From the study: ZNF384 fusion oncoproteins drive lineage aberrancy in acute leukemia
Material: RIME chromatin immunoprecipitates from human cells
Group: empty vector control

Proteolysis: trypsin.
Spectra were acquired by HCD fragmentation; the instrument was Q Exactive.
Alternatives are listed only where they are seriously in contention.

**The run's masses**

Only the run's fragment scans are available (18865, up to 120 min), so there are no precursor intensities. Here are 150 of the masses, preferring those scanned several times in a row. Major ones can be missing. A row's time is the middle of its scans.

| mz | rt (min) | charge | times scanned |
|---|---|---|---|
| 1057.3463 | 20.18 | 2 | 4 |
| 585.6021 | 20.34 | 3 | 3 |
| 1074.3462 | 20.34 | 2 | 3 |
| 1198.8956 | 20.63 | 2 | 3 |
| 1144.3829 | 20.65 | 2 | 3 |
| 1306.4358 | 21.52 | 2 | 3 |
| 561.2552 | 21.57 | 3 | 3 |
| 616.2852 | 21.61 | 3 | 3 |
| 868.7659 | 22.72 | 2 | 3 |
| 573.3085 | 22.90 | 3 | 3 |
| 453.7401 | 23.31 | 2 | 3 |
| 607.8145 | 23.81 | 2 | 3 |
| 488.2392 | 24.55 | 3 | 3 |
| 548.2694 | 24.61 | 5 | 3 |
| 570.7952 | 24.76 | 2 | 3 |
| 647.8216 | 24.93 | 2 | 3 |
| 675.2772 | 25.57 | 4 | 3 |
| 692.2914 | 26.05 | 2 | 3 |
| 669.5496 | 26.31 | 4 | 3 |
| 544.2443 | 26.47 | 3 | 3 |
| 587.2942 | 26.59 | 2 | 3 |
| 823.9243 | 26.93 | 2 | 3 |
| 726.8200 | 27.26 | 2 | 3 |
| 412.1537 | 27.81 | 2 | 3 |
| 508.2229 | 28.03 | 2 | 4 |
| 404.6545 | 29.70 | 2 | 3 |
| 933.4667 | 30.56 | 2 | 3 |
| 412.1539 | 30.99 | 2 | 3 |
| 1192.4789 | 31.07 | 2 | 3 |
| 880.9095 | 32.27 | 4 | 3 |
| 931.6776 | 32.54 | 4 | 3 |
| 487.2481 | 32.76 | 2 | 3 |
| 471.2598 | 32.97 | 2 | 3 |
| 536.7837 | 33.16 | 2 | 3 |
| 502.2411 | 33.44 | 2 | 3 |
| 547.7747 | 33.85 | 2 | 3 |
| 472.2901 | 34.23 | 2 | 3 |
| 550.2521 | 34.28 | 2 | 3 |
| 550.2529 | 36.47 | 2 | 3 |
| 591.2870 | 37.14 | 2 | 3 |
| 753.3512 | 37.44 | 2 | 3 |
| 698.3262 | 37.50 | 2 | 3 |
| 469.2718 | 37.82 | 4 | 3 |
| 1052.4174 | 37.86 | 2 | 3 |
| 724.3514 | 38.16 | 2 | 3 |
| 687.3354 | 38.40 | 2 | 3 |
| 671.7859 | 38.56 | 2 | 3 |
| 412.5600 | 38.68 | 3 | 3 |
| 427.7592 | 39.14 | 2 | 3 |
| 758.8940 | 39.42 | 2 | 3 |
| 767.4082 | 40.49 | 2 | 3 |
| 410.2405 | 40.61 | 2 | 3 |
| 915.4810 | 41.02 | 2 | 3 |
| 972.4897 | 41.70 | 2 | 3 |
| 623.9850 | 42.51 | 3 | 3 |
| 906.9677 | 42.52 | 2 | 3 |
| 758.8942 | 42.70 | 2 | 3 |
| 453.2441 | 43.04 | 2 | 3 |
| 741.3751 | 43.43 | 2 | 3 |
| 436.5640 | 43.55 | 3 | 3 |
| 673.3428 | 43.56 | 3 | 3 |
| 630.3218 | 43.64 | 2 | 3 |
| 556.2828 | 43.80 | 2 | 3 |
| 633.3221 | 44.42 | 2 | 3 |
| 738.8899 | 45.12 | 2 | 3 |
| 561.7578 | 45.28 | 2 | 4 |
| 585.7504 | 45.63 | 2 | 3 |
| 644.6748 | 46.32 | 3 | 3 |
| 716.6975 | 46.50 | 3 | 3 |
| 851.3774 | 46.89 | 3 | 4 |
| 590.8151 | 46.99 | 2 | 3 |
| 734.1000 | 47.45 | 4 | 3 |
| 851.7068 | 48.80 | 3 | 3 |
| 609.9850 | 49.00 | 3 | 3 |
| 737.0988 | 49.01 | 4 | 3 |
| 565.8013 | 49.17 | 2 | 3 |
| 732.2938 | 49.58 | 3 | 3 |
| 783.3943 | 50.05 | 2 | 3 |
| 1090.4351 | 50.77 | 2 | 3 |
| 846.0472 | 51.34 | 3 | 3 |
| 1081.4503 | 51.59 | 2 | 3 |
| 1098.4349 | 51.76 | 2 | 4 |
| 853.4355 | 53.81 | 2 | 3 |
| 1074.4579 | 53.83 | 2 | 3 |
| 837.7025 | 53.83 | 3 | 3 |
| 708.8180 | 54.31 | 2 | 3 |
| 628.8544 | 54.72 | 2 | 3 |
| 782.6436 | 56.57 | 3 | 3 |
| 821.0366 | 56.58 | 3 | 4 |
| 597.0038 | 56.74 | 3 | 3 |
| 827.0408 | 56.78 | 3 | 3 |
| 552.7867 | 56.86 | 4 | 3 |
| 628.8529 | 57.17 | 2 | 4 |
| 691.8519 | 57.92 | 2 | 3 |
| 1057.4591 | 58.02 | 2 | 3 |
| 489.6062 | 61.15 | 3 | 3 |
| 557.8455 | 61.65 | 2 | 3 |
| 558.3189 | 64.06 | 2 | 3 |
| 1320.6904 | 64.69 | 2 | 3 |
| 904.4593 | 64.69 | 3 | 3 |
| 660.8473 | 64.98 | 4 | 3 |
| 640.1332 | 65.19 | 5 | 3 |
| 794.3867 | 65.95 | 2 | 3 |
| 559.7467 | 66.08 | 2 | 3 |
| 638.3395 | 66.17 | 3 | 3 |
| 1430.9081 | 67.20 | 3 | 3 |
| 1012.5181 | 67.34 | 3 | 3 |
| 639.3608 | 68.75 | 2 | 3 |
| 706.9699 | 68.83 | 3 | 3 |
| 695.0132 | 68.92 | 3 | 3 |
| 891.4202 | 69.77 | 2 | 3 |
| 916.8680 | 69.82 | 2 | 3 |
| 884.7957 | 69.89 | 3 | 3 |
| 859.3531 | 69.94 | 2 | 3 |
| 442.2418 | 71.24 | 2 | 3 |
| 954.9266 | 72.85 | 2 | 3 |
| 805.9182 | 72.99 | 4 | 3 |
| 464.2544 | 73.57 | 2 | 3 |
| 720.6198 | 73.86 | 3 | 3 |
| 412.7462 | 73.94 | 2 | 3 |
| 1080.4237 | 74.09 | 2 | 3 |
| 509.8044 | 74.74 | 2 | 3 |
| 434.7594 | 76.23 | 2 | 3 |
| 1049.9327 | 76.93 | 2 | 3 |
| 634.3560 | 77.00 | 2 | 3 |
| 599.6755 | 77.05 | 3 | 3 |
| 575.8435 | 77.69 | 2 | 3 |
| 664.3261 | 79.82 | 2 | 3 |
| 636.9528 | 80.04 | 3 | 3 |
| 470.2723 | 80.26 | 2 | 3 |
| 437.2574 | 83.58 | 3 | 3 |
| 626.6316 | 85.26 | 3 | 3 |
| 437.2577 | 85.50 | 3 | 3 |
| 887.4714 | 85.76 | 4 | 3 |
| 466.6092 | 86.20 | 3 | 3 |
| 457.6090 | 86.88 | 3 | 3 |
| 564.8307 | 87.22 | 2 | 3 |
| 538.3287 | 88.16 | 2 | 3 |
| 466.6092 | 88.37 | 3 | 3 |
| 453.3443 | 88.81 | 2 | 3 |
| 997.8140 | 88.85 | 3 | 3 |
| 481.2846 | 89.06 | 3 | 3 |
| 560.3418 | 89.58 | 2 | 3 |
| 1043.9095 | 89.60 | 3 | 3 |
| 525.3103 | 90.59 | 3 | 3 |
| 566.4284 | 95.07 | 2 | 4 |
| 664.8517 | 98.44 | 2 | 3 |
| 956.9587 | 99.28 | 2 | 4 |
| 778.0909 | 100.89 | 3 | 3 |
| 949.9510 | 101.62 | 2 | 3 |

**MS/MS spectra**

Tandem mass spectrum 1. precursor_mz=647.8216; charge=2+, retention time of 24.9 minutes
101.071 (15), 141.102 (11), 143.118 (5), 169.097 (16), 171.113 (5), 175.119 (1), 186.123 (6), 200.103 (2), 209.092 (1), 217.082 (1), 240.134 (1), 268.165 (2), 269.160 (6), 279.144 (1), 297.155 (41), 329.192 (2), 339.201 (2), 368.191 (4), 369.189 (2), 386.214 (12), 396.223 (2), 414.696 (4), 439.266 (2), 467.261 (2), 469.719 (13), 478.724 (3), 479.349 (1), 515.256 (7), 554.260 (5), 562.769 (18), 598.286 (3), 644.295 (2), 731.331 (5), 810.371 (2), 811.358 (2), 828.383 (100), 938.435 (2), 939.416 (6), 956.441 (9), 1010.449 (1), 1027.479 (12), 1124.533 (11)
Plausible peptides:
1. VAPAQPSEEGPGR 0.99
Fragment assignments:
  101.071 imm Q
  141.102 AP-CO internal
  143.118 a2+
  169.097 AP internal
  171.113 b2+
  175.119 y1+
  200.103 AQ internal
  217.082 SE internal
  240.134 APA internal
  268.165 b3+
  297.155 PAQ internal
  329.192 y3+
  339.201 b4+
  368.191 APAQ internal
  369.189 y4-NH3+
  386.214 y4+
  414.696 y8++
  439.266 a5+
  467.261 b5+
  469.719 y9-H2O++
  478.724 y9++
  515.256 y5+
  554.260 y11-NH3++
  562.769 y11++
  598.286 y12++
  644.295 y6+
  731.331 y7+
  810.371 y8-H2O+
  811.358 y8-NH3+
  828.383 y8+
  938.435 y9-H2O+
  939.416 y9-NH3+
  956.441 y9+
  1010.449 y10-NH3+
  1027.479 y10+
  1124.533 y11+

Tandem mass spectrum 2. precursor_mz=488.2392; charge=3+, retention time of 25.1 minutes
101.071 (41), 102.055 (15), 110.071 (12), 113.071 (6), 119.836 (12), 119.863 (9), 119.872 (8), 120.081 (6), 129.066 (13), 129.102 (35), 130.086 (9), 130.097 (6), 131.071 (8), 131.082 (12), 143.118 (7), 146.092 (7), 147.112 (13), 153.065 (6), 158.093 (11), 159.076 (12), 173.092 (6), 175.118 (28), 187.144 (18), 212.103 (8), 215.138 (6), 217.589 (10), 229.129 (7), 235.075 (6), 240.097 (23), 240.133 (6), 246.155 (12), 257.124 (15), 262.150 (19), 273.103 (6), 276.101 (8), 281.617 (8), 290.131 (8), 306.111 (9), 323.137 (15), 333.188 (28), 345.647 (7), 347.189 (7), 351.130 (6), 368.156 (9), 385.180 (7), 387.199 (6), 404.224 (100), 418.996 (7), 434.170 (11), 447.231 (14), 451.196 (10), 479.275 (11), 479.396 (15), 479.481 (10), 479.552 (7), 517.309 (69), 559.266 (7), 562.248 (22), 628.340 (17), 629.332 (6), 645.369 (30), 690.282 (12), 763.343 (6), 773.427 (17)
Plausible peptides:
1. ASM[Oxidation]QQQQQLASAR 0.99
Fragment assignments:
  101.071 imm Q
  131.082 a2+
  158.093 y1-NH3+
  159.076 b2+
  175.118 y1+
  229.129 y2-NH3+
  235.075 SM[Oxidation] internal
  246.155 y2+
  257.124 QQ internal
  276.101 M[Oxidation]Q internal
  306.111 b3+
  333.188 y3+
  385.180 QQQ internal
  387.199 y4-NH3+
  404.224 y4+
  434.170 b4+
  517.309 y5+
  628.340 y6-NH3+
  645.369 y6+
  690.282 b6+
  773.427 y7+

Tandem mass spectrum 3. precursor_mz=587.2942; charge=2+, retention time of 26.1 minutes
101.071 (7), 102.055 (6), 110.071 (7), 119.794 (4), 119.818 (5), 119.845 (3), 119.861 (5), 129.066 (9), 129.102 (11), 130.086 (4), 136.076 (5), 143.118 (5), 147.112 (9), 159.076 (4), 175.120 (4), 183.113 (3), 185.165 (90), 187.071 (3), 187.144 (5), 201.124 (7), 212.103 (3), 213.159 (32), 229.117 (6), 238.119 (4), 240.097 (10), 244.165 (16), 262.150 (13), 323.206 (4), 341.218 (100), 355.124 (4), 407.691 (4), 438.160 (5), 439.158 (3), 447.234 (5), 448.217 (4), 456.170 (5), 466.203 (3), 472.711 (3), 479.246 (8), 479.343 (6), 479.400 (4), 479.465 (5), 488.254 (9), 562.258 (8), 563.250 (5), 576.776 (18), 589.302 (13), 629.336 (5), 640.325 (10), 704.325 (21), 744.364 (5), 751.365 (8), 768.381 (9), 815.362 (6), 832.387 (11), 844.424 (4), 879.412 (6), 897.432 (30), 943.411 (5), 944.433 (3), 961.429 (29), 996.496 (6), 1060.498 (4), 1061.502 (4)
Plausible peptides:
1. IVEQDTM[Oxidation]PPK 0.99
Fragment assignments:
  101.071 imm Q
  102.055 imm E
  129.102 y1-H2O+
  130.086 y1-NH3+
  147.112 y1+
  185.165 a2+
  201.124 VE-CO internal
  213.159 b2+
  229.117 VE internal
  244.165 y2+
  323.206 y3-H2O+
  341.218 y3+
  407.691 y7-H2O++
  488.254 y4+
  589.302 y5+
  640.325 y6-CH4SO+
  704.325 y6+
  815.362 b7-H2O+
  832.387 y7+
  897.432 y8-CH4SO+
  943.411 y8-H2O+
  961.429 y8+
  996.496 y9-CH4SO+
  1060.498 y9+
  1061.502 y9+ isotope

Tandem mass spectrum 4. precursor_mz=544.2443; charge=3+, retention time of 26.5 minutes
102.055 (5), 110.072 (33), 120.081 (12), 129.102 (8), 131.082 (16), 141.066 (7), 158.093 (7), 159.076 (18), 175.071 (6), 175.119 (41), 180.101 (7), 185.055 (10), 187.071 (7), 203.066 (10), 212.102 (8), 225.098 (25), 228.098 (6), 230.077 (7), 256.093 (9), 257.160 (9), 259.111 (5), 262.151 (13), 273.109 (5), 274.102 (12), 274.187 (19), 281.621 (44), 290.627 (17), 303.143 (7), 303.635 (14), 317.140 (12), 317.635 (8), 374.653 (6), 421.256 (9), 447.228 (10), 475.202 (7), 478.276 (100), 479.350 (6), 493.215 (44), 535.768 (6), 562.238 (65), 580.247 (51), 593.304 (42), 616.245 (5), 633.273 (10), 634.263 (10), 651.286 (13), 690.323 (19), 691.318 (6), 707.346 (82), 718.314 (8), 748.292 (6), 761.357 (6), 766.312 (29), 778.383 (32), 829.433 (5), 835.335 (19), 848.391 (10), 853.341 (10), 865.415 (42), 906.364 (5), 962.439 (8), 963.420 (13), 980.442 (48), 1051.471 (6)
Plausible peptides:
1. HSGPNSADSANDGFVR 0.99
Fragment assignments:
  110.072 imm H
  120.081 imm F
  131.082 SA-CO internal
  141.066 SA-H2O internal
  158.093 y1-NH3+
  159.076 SA internal
  175.071 DS-CO internal
  175.119 y1+
  185.055 DS-H2O internal
  187.071 AD internal
  203.066 DS internal
  212.102 PN internal
  225.098 b2+
  230.077 ND internal
  256.093 SAD-H2O internal
  257.160 y2-NH3+
  274.102 SAD internal
  274.187 y2+
  281.621 b6-H2O++
  290.627 b6++
  317.140 b7-H2O++
  317.635 b7-NH3++
  374.653 b8-H2O++
  421.256 y3+
  475.202 b5-H2O+
  478.276 y4+
  493.215 b5+
  562.238 b6-H2O+
  580.247 b6+
  593.304 y5+
  633.273 b7-H2O+
  634.263 b7-NH3+
  651.286 b7+
  690.323 y6-NH3+
  707.346 y6+
  761.357 y7-NH3+
  766.312 b8+
  778.383 y7+
  835.335 b9-H2O+
  848.391 y8-NH3+
  853.341 b9+
  865.415 y8+
  906.364 b10-H2O+
  962.439 y9-H2O+
  963.420 y9-NH3+
  980.442 y9+
  1051.471 y10+

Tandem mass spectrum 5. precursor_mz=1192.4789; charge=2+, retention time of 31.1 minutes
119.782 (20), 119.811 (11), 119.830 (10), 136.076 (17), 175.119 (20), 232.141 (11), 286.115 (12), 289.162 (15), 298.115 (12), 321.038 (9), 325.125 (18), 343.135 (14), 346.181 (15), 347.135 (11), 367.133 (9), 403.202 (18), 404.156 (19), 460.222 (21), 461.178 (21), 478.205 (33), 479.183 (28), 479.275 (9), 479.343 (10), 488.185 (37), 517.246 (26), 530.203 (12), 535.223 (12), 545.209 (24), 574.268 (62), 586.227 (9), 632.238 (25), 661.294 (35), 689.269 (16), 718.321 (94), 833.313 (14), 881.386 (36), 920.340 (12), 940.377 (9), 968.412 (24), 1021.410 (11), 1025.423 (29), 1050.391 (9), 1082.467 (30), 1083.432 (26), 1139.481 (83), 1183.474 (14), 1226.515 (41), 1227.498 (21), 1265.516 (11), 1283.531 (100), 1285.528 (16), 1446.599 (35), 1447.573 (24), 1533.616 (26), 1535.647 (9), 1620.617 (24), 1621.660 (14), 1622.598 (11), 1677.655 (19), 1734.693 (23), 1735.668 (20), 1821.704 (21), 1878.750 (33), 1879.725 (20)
Plausible peptides:
1. GGGGGGYGSGGSSYGSGGGSYGSGGGGGGGR 0.99
Fragment assignments:
  136.076 imm Y
  175.119 y1+
  232.141 y2+
  286.115 b5+
  289.162 y3+
  325.125 b6-H2O+
  343.135 b6+
  346.181 y4+
  403.202 y5+
  460.222 y6+
  488.185 b7-H2O+
  517.246 y7+
  545.209 b8-H2O+
  574.268 y8+
  632.238 b9-H2O+
  661.294 y9+
  689.269 b10-H2O+
  718.321 y10+
  833.313 b12-H2O+
  881.386 y11+
  920.340 b13-H2O+
  968.412 y12+
  1021.410 y25++
  1025.423 y13+
  1082.467 y14+
  1083.432 b14-H2O+
  1139.481 y15+
  1183.474 precursor-H2O++
  1226.515 y16+
  1265.516 y17-H2O+
  1283.531 y17+
  1446.599 y18+
  1533.616 y19+
  1677.655 y21+
  1734.693 y22+
  1821.704 y23+
  1878.750 y24+

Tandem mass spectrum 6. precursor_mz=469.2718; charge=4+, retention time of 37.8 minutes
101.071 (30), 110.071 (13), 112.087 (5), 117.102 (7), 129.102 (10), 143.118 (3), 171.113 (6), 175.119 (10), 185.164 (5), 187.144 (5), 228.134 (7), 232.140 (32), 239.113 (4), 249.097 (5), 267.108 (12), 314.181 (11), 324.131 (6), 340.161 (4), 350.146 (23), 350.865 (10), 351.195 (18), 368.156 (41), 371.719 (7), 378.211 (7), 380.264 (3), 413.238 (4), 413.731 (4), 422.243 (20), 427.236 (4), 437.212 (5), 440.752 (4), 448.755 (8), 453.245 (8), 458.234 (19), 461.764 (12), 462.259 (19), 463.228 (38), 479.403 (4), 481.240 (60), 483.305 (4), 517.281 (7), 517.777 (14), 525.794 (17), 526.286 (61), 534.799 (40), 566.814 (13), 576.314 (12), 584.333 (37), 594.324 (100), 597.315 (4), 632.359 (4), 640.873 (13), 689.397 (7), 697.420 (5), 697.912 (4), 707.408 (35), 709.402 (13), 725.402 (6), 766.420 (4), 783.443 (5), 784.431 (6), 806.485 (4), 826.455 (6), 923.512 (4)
Plausible peptides:
1. [Acetyl]-SHTILLVQPTKRPEGR 0.99
Fragment assignments:
  101.071 imm Q
  110.071 imm H
  112.087 imm R-NH3
  175.119 y1+
  228.134 VQ internal
  232.140 y2+
  239.113 a2+
  249.097 b2-H2O+
  267.108 b2+
  314.181 y8+++
  340.161 a3+
  350.146 b3-H2O+
  368.156 b3+
  371.719 y6++
  413.238 y7-H2O++
  413.731 y7-NH3++
  422.243 y7++
  453.245 a4+
  458.234 y4+
  461.764 y8-H2O++
  462.259 y8-NH3++
  463.228 b4-H2O+
  481.240 b4+
  483.305 PTKR internal
  525.794 y9-H2O++
  526.286 y9-NH3++
  534.799 y9++
  576.314 b5-H2O+
  584.333 y10++
  594.324 b5+
  597.315 y5-NH3+
  632.359 y11-NH3++
  640.873 y11++
  689.397 b6-H2O+
  697.420 y12++
  707.408 b6+
  709.402 PTKRPE internal
  725.402 y6-NH3+
  826.455 y7-NH3+
  923.512 y8-NH3+

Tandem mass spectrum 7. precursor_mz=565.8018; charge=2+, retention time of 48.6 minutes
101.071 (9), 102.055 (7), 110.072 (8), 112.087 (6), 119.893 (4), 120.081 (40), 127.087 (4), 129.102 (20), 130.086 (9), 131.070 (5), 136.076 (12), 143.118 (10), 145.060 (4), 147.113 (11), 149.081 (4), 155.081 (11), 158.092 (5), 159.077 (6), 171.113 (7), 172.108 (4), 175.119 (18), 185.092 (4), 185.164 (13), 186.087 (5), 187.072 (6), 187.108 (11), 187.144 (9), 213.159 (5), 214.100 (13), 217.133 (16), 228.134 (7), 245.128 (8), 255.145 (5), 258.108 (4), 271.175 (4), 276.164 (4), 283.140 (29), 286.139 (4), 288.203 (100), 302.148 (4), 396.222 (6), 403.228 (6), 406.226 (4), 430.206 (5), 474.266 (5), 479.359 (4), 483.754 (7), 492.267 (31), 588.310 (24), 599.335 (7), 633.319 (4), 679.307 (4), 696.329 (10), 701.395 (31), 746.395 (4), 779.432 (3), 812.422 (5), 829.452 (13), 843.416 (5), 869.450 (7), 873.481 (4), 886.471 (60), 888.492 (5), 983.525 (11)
Plausible peptides:
1. FPGQLNADLR 0.99
Fragment assignments:
  101.071 imm Q
  112.087 imm R-NH3
  120.081 imm F
  127.087 PG-CO internal
  155.081 PG internal
  158.092 y1-NH3+
  159.077 AD-CO internal
  175.119 y1+
  186.087 GQ internal
  187.072 AD internal
  217.133 a2+
  228.134 LN internal
  245.128 b2+
  271.175 y2-NH3+
  283.140 PGQ internal
  288.203 y2+
  302.148 b3+
  396.222 PGQL internal
  403.228 y3+
  406.226 y7-H2O++
  430.206 b4+
  474.266 y4+
  483.754 y9-NH3++
  492.267 y9++
  588.310 y5+
  701.395 y6+
  812.422 y7-NH3+
  829.452 y7+
  869.450 y8-NH3+
  886.471 y8+
  983.525 y9+

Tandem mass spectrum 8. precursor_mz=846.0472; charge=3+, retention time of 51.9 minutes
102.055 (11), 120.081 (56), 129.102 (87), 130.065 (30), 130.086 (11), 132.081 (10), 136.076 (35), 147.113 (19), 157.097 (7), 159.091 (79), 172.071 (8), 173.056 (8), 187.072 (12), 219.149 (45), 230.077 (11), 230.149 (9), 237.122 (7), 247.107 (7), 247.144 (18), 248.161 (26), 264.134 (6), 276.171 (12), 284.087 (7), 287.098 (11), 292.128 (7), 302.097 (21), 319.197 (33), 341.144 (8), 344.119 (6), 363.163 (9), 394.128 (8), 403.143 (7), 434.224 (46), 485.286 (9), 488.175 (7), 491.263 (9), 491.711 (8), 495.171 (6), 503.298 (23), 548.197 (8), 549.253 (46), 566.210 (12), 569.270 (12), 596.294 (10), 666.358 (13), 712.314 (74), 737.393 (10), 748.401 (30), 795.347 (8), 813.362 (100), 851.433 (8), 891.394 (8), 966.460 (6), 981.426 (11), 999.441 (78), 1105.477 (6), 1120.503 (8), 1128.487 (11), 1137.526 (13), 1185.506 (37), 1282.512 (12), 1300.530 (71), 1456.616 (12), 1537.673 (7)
Plausible peptides:
1. VFKQYANDNGVDGEWTYDDATK 0.99
Fragment assignments:
  102.055 imm E
  120.081 imm F
  129.102 y1-H2O+
  130.086 y1-NH3+
  136.076 imm Y
  147.113 y1+
  157.097 GV internal
  159.091 imm W
  172.071 NG internal
  173.056 DG internal
  187.072 GE internal
  219.149 a2+
  230.077 ND internal
  230.149 y2-H2O+
  247.144 b2+
  248.161 y2+
  264.134 QY-CO internal
  276.171 FK internal
  284.087 DGE-H2O internal
  287.098 DNG internal
  292.128 QY internal
  302.097 DGE internal
  319.197 y3+
  344.119 NDN internal
  363.163 QYA internal
  403.143 DDAT internal
  434.224 y4+
  485.286 b4-H2O+
  488.175 DGEW internal
  491.263 KQYA internal
  491.711 y8-NH3++
  495.171 TYDD internal
  503.298 b4+
  549.253 y5+
  569.270 b10++
  666.358 b5+
  712.314 y6+
  737.393 b6+
  795.347 y7-H2O+
  813.362 y7+
  851.433 b7+
  966.460 b8+
  981.426 y8-H2O+
  999.441 y8+
  1120.503 b10-NH3+
  1128.487 y9+
  1137.526 b10+
  1185.506 y10+
  1282.512 y11-H2O+
  1300.530 y11+
  1456.616 y13+
  1537.673 b14+

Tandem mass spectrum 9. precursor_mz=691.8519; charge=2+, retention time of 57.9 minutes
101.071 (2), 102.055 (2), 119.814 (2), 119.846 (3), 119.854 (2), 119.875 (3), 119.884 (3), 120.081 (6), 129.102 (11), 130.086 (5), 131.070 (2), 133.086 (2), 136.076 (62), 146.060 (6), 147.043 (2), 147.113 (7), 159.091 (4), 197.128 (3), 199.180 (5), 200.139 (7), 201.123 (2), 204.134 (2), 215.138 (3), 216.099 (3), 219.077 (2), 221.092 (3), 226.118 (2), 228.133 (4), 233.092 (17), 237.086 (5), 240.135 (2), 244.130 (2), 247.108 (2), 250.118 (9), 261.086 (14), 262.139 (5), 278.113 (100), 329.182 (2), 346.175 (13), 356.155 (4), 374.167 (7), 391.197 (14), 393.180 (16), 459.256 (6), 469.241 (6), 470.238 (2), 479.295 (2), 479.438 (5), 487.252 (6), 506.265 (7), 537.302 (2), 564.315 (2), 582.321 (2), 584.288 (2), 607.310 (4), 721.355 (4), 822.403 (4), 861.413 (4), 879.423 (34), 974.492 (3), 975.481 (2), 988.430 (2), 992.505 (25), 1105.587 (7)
Plausible peptides:
1. YNILGTNTIMDK 0.99
Fragment assignments:
  129.102 y1-H2O+
  130.086 y1-NH3+
  136.076 imm Y
  147.113 y1+
  197.128 TI-H2O internal
  200.139 NI-CO internal
  215.138 TI internal
  216.099 TN internal
  228.133 NI internal
  244.130 y2-H2O+
  250.118 a2+
  261.086 b2-NH3+
  262.139 y2+
  278.113 b2+
  329.182 NTI internal
  374.167 b3-NH3+
  391.197 b3+
  393.180 y3+
  487.252 b4-NH3+
  506.265 y4+
  607.310 y5+
  721.355 y6+
  822.403 y7+
  861.413 y8-H2O+
  879.423 y8+
  974.492 y9-H2O+
  975.481 y9-NH3+
  992.505 y9+
  1105.587 y10+

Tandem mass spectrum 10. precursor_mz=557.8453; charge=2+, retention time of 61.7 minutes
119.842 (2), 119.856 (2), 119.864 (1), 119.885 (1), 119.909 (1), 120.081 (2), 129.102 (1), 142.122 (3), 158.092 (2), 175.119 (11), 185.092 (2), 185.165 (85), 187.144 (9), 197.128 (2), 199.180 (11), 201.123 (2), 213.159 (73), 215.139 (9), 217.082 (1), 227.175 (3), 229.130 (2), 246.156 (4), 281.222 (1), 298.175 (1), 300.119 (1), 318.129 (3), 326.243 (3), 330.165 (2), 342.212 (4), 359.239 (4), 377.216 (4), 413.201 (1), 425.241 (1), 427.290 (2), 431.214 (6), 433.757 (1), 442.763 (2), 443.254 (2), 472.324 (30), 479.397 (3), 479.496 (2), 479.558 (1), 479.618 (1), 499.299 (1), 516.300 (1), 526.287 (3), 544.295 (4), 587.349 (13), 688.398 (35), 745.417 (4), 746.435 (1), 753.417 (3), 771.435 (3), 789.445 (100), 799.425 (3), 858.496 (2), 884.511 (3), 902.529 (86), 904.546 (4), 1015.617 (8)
Plausible peptides:
1. VLITTDLLAR 0.99
Fragment assignments:
  158.092 y1-NH3+
  175.119 y1+
  185.165 a2+
  187.144 IT-CO internal
  197.128 IT-H2O internal
  199.180 LI-CO internal
  213.159 b2+
  215.139 IT internal
  217.082 TD internal
  227.175 LI internal
  229.130 y2-NH3+
  246.156 y2+
  300.119 TTD-H2O internal
  318.129 TTD internal
  326.243 b3+
  330.165 TDL internal
  342.212 y3-NH3+
  359.239 y3+
  427.290 b4+
  431.214 ITTD internal
  442.763 y8-H2O++
  443.254 y8-NH3++
  472.324 y4+
  587.349 y5+
  688.398 y6+
  771.435 y7-H2O+
  789.445 y7+
  884.511 y8-H2O+
  902.529 y8+
  1015.617 y9+

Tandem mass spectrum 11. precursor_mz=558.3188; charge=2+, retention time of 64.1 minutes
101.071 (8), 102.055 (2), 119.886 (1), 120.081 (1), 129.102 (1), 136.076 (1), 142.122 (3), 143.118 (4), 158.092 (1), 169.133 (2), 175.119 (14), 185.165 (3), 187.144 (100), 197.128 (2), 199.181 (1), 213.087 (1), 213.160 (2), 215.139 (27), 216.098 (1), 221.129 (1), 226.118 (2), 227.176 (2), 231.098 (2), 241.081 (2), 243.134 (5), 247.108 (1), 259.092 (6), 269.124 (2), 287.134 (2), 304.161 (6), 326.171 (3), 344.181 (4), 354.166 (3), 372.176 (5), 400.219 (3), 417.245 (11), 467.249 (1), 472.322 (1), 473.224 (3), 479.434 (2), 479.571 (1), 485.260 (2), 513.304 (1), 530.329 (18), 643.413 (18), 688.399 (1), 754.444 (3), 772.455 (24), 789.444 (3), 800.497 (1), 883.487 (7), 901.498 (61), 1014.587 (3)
Plausible peptides:
1. TLEEILLER 0.99
Fragment assignments:
  102.055 imm E
  158.092 y1-NH3+
  175.119 y1+
  187.144 a2+
  197.128 b2-H2O+
  199.181 IL-CO internal
  215.139 b2+
  227.176 IL internal
  231.098 EE-CO internal
  241.081 EE-H2O internal
  243.134 LE internal
  259.092 EE internal
  287.134 y2-NH3+
  304.161 y2+
  326.171 b3-H2O+
  344.181 b3+
  354.166 LEE-H2O internal
  372.176 LEE internal
  400.219 y3-NH3+
  417.245 y3+
  473.224 b4+
  485.260 LEEI internal
  513.304 y4-NH3+
  530.329 y4+
  643.413 y5+
  754.444 y6-H2O+
  772.455 y6+
  883.487 y7-H2O+
  901.498 y7+
  1014.587 y8+

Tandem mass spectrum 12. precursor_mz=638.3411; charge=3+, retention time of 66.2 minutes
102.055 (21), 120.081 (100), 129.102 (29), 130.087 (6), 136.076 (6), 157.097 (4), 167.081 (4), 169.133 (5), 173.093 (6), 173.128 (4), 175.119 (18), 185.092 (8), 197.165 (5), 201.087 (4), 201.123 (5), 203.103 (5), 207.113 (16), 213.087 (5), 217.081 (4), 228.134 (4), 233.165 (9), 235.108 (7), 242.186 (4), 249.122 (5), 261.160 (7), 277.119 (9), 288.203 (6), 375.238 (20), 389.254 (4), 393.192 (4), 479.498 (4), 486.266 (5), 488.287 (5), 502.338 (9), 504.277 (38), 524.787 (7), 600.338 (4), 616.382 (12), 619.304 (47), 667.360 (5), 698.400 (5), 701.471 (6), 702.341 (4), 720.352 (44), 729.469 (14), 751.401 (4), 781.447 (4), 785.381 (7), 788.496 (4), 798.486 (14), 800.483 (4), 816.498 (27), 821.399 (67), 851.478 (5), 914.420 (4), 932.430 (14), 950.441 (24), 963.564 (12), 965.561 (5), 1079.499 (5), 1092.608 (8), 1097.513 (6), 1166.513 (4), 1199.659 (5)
Plausible peptides:
1. KLFIGGLSFETTDESLR 0.99
Fragment assignments:
  102.055 imm E
  120.081 imm F
  173.128 LS-CO internal
  175.119 y1+
  185.092 TT-H2O internal
  201.123 LS internal
  203.103 TT internal
  207.113 SF-CO internal
  217.081 TD internal
  228.134 IGG internal
  233.165 LF-CO internal
  235.108 SF internal
  242.186 b2+
  249.122 FE-CO internal
  261.160 LF internal
  277.119 FE internal
  288.203 y2+
  375.238 y3+
  389.254 b3+
  486.266 y4-H2O+
  502.338 b4+
  504.277 y4+
  616.382 b6+
  619.304 y5+
  701.471 a7+
  702.341 y6-H2O+
  720.352 y6+
  729.469 b7+
  798.486 b8-H2O+
  816.498 b8+
  821.399 y7+
  932.430 y8-H2O+
  950.441 y8+
  963.564 b9+
  1079.499 y9-H2O+
  1092.608 b10+
  1097.513 y9+

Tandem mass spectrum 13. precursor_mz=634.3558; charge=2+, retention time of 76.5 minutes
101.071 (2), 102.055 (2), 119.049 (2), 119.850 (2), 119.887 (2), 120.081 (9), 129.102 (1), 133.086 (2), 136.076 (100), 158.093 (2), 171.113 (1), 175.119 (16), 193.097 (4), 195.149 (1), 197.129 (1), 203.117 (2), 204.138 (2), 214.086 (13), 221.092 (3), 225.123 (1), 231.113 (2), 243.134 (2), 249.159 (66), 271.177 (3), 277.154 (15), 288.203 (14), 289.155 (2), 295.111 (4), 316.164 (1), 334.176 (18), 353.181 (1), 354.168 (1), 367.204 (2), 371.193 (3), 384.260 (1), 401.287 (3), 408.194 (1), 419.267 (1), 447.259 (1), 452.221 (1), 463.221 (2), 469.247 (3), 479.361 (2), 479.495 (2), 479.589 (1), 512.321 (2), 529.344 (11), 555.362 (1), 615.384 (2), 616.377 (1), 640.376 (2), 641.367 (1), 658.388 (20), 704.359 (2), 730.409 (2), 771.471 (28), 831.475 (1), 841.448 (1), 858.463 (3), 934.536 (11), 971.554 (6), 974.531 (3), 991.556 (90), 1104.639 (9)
Plausible peptides:
1. YLGYLEQLLR 0.99
Fragment assignments:
  101.071 imm Q
  102.055 imm E
  136.076 imm Y
  158.093 y1-NH3+
  171.113 LG internal
  175.119 y1+
  193.097 GY-CO internal
  221.092 GY internal
  225.123 LE-H2O internal
  243.134 LE internal
  249.159 a2+
  271.177 y2-NH3+
  277.154 b2+
  288.203 y2+
  316.164 b3-H2O+
  334.176 b3+
  353.181 LEQ-H2O internal
  371.193 LEQ internal
  384.260 y3-NH3+
  401.287 y3+
  447.259 LGYL internal
  463.221 GYLE internal
  512.321 y4-NH3+
  529.344 y4+
  640.376 y5-H2O+
  641.367 y5-NH3+
  658.388 y5+
  771.471 y6+
  934.536 y7+
  974.531 y8-NH3+
  991.556 y8+
  1104.639 y9+
Likely interfering peptide: FM[Oxidation]LQDVIDLR, charge 2, m/z 633.33; its peaks: b2+ 295.111, b3+ 408.194, y5+ 615.384, y6+ 730.409, y7+ 858.463, y8+ 971.554

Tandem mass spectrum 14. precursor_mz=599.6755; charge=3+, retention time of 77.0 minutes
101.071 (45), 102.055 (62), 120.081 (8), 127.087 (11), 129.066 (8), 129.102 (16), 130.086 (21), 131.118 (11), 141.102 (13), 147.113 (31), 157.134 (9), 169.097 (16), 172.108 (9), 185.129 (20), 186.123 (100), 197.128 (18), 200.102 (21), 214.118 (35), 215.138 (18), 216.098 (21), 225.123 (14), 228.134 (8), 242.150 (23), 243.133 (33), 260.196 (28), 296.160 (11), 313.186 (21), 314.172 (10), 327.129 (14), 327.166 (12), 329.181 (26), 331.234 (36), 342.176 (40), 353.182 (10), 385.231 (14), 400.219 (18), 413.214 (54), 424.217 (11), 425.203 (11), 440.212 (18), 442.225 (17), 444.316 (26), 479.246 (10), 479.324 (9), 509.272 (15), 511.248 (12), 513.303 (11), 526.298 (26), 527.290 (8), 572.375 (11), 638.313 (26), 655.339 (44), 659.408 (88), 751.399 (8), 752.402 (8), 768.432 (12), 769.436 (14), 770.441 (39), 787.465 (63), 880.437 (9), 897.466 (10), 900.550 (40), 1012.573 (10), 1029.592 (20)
Plausible peptides:
1. NVQALEIELQSQLALK 0.99
Fragment assignments:
  101.071 imm Q
  102.055 imm E
  129.102 y1-H2O+
  130.086 y1-NH3+
  147.113 y1+
  157.134 AL-CO internal
  172.108 QA-CO internal
  185.129 AL internal
  186.123 a2+
  200.102 QA internal
  214.118 b2+
  215.138 LE-CO internal
  216.098 QS internal
  225.123 LE-H2O internal
  228.134 VQ internal
  242.150 LQ internal
  243.133 LE internal
  260.196 y2+
  296.160 ALE-H2O internal
  313.186 QAL internal
  314.172 ALE internal
  329.181 LQS internal
  331.234 y3+
  342.176 b3+
  385.231 y7-H2O++
  400.219 SQLA internal
  413.214 b4+
  444.316 y4+
  509.272 b5-NH3+
  526.298 b5+
  572.375 y5+
  638.313 b6-NH3+
  655.339 b6+
  659.408 y6+
  751.399 b7-NH3+
  770.441 y7-NH3+
  787.465 y7+
  880.437 b8-NH3+
  897.466 b8+
  900.550 y8+
  1012.573 y9-NH3+
  1029.592 y9+

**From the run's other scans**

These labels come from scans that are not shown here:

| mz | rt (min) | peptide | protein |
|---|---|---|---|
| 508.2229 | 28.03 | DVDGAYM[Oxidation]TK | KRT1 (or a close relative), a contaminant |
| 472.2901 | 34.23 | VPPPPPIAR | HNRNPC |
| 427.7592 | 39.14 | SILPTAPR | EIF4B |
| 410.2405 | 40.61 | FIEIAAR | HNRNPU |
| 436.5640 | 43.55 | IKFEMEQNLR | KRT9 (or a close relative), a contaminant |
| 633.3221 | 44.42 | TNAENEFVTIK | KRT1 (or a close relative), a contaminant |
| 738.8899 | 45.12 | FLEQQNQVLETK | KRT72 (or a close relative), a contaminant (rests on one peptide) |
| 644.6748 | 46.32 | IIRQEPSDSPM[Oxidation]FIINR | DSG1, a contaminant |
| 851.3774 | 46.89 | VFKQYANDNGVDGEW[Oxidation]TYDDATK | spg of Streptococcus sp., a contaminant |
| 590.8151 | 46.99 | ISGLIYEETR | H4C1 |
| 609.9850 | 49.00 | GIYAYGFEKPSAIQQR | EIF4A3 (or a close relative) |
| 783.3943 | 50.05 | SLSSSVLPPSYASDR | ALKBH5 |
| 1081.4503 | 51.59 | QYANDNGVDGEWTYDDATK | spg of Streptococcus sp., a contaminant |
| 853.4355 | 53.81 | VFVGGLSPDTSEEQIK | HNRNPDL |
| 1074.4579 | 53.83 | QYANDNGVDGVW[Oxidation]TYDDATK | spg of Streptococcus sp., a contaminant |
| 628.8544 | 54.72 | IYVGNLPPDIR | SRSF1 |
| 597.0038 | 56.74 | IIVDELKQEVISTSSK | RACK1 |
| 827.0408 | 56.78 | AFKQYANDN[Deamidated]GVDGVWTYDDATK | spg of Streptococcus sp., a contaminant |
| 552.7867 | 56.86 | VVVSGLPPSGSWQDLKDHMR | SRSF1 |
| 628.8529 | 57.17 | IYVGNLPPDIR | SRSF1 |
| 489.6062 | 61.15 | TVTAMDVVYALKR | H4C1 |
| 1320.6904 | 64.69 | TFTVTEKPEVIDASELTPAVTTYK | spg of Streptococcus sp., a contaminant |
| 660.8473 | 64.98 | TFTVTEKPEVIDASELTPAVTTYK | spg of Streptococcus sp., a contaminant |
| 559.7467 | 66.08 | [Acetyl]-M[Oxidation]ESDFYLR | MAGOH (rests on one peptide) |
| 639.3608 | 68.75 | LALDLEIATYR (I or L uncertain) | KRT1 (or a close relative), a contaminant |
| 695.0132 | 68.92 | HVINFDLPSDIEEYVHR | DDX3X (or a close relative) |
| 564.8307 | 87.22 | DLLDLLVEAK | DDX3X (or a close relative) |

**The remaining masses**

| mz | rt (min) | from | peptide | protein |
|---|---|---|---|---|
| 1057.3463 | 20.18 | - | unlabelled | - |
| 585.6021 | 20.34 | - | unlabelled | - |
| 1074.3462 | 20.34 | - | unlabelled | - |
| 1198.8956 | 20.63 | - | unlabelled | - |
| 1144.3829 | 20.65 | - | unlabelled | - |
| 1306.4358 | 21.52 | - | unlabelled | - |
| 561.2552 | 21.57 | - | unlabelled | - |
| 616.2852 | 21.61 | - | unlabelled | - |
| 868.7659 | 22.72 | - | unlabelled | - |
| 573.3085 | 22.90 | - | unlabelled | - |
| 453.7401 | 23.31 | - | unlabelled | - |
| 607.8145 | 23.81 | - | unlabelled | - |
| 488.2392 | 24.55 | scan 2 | ASM[Oxidation]QQQQQLASAR | CHTOP |
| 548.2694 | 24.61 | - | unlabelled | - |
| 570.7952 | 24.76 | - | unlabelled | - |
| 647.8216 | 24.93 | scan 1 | VAPAQPSEEGPGR | EIF4B |
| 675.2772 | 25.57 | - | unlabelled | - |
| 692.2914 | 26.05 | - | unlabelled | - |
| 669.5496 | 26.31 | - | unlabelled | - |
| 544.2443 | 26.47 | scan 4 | HSGPNSADSANDGFVR | HNRNPF |
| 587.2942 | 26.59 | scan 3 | IVEQDTM[Oxidation]PPK | DDX3X (or a close relative) |
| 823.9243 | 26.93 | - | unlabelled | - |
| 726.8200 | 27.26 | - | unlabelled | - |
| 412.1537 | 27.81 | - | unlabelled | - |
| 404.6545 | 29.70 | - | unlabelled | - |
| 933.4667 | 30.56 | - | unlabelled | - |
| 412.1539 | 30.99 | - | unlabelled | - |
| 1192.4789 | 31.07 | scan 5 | GGGGGGYGSGGSSYGSGGGSYGSGGGGGGGR | KRT1 (or a close relative), a contaminant |
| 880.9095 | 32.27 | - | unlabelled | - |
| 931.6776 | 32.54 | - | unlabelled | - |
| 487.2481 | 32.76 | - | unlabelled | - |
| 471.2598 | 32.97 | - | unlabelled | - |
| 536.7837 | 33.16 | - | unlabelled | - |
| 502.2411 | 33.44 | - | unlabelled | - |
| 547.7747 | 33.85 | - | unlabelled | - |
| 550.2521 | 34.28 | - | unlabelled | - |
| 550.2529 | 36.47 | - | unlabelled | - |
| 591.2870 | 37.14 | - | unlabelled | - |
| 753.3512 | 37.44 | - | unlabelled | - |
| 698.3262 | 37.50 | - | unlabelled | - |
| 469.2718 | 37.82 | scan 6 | [Acetyl]-SHTILLVQPTKRPEGR | ERH |
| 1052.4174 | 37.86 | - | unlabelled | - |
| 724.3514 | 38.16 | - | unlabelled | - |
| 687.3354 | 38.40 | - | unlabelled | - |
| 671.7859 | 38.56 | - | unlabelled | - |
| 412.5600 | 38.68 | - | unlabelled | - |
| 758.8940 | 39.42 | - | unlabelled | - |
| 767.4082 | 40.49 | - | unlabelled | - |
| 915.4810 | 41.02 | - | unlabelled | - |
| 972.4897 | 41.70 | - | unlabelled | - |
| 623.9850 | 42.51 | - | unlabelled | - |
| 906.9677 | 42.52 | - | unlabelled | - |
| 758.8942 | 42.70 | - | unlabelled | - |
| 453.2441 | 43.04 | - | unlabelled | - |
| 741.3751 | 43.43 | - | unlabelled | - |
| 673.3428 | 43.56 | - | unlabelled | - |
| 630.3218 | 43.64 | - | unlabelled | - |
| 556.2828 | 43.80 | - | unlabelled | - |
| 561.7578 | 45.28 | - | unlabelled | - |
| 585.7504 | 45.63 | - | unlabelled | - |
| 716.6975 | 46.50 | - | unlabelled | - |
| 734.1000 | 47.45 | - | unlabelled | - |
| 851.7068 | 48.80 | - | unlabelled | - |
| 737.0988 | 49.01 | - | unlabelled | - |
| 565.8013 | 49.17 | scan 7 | FPGQLNADLR | TUBB4B (or a close relative) |
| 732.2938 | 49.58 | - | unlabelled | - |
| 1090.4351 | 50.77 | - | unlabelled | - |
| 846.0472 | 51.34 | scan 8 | VFKQYANDNGVDGEWTYDDATK | spg of Streptococcus sp., a contaminant |
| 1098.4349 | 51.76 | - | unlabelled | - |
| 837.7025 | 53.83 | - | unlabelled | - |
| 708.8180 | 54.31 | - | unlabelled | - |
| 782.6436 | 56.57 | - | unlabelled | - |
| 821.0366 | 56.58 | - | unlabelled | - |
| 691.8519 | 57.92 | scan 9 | YNILGTNTIMDK | HNRNPU |
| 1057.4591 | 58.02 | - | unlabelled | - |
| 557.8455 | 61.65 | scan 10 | VLITTDLLAR | EIF4A1 (or a close relative) |
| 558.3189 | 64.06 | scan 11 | TLEEILLER | ZC3H11A |
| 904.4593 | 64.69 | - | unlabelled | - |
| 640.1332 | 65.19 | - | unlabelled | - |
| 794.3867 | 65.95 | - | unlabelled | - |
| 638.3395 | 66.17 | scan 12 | KLFIGGLSFETTDESLR | HNRNPA1 (or a close relative) |
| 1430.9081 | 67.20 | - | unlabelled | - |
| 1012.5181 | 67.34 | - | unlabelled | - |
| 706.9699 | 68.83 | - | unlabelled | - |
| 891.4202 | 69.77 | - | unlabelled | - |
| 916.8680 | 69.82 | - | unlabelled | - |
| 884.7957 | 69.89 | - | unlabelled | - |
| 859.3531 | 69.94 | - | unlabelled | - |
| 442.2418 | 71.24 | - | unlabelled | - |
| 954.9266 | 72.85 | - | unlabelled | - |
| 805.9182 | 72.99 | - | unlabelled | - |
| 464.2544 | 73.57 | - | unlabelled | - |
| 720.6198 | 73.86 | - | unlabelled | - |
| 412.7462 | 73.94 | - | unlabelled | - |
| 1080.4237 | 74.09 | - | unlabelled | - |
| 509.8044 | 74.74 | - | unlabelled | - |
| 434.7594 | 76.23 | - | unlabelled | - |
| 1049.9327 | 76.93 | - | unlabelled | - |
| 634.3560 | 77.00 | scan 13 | YLGYLEQLLR | CSN1S1 of Bos taurus, a contaminant |
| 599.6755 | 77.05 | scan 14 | NVQALEIELQSQLALK | KRT10 (or a close relative), a contaminant |
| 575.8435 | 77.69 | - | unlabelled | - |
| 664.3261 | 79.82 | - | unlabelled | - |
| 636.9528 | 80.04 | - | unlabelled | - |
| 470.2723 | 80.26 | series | probably an ethoxylated polymer, in a series 44.026 Da apart in neutral mass | - |
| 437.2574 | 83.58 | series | probably an ethoxylated polymer, in a series 44.026 Da apart in neutral mass | - |
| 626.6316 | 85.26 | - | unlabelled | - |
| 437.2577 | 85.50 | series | probably an ethoxylated polymer, in a series 44.026 Da apart in neutral mass | - |
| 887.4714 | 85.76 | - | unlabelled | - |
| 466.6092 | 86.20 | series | probably an ethoxylated polymer, in a series 44.026 Da apart in neutral mass | - |
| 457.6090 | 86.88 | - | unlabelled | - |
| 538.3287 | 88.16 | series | probably an ethoxylated polymer, in a series 44.026 Da apart in neutral mass | - |
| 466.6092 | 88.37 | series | probably an ethoxylated polymer, in a series 44.026 Da apart in neutral mass | - |
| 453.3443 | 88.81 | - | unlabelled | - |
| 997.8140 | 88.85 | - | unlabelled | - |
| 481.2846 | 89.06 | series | probably an ethoxylated polymer, in a series 44.026 Da apart in neutral mass | - |
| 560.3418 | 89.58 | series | probably an ethoxylated polymer, in a series 44.026 Da apart in neutral mass | - |
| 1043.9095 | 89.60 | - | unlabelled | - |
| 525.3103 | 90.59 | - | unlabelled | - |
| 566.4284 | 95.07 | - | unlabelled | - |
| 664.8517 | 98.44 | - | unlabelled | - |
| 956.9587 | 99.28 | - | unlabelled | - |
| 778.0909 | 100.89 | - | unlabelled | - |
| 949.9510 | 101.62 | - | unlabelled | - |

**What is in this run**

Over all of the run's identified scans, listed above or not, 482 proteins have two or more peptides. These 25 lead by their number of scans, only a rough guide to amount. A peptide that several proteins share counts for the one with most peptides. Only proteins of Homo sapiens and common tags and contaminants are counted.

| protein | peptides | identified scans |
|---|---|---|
| Immunoglobulin G-binding protein G (spg, P06654, Streptococcus sp.), a common contaminant | 67 | 461 |
| Keratin, type II cytoskeletal 1 (KRT1, P04264), a common contaminant | 45 | 177 |
| Keratin, type I cytoskeletal 10 (KRT10, P13645), a common contaminant | 36 | 132 |
| Keratin, type I cytoskeletal 9 (KRT9, P35527), a common contaminant | 32 | 123 |
| Spliceosome RNA helicase DDX39B (DDX39B, Q13838) | 22 | 114 |
| Eukaryotic initiation factor 4A-I (EIF4A1, P60842) | 20 | 98 |
| Keratin, type II cytoskeletal 2 epidermal (KRT2, P35908), a common contaminant | 37 | 93 |
| THO complex subunit 4 (ALYREF, Q86V81) | 12 | 87 |
| ATP-dependent RNA helicase DDX3X (DDX3X, O00571) | 31 | 82 |
| Eukaryotic initiation factor 4A-III (EIF4A3, P38919) | 24 | 81 |
| Eukaryotic translation initiation factor 3 subunit A (EIF3A, Q14152) | 45 | 72 |
| Eukaryotic translation initiation factor 4B (EIF4B, P23588) | 24 | 61 |
| Polymerase delta-interacting protein 3 (POLDIP3, Q9BY77) | 21 | 53 |
| Heterogeneous nuclear ribonucleoprotein M (HNRNPM, P52272) | 23 | 45 |
| Heterogeneous nuclear ribonucleoprotein A1 (HNRNPA1, P09651) | 18 | 44 |
| Chromatin target of PRMT1 protein (CHTOP, Q9Y3Y2) | 7 | 43 |
| Zinc finger CCCH domain-containing protein 11A (ZC3H11A, O75152) | 24 | 41 |
| Eukaryotic translation initiation factor 3 subunit B (EIF3B, P55884) | 22 | 40 |
| Apoptosis inhibitor 5 (API5, Q9BZZ5) | 23 | 37 |
| Histone H4 (H4C1, P62805) | 12 | 37 |
| Heterogeneous nuclear ribonucleoproteins A2/B1 (HNRNPA2B1, P22626) | 17 | 36 |
| Heterogeneous nuclear ribonucleoprotein K (HNRNPK, P61978) | 16 | 35 |
| UAP56-interacting factor (FYTTD1, Q96QD9) | 19 | 31 |
| Keratin, type II cytoskeletal 5 (KRT5, P13647), a common contaminant | 17 | 30 |
| RNA-binding motif protein, X chromosome (RBMX, P38159) | 17 | 30 |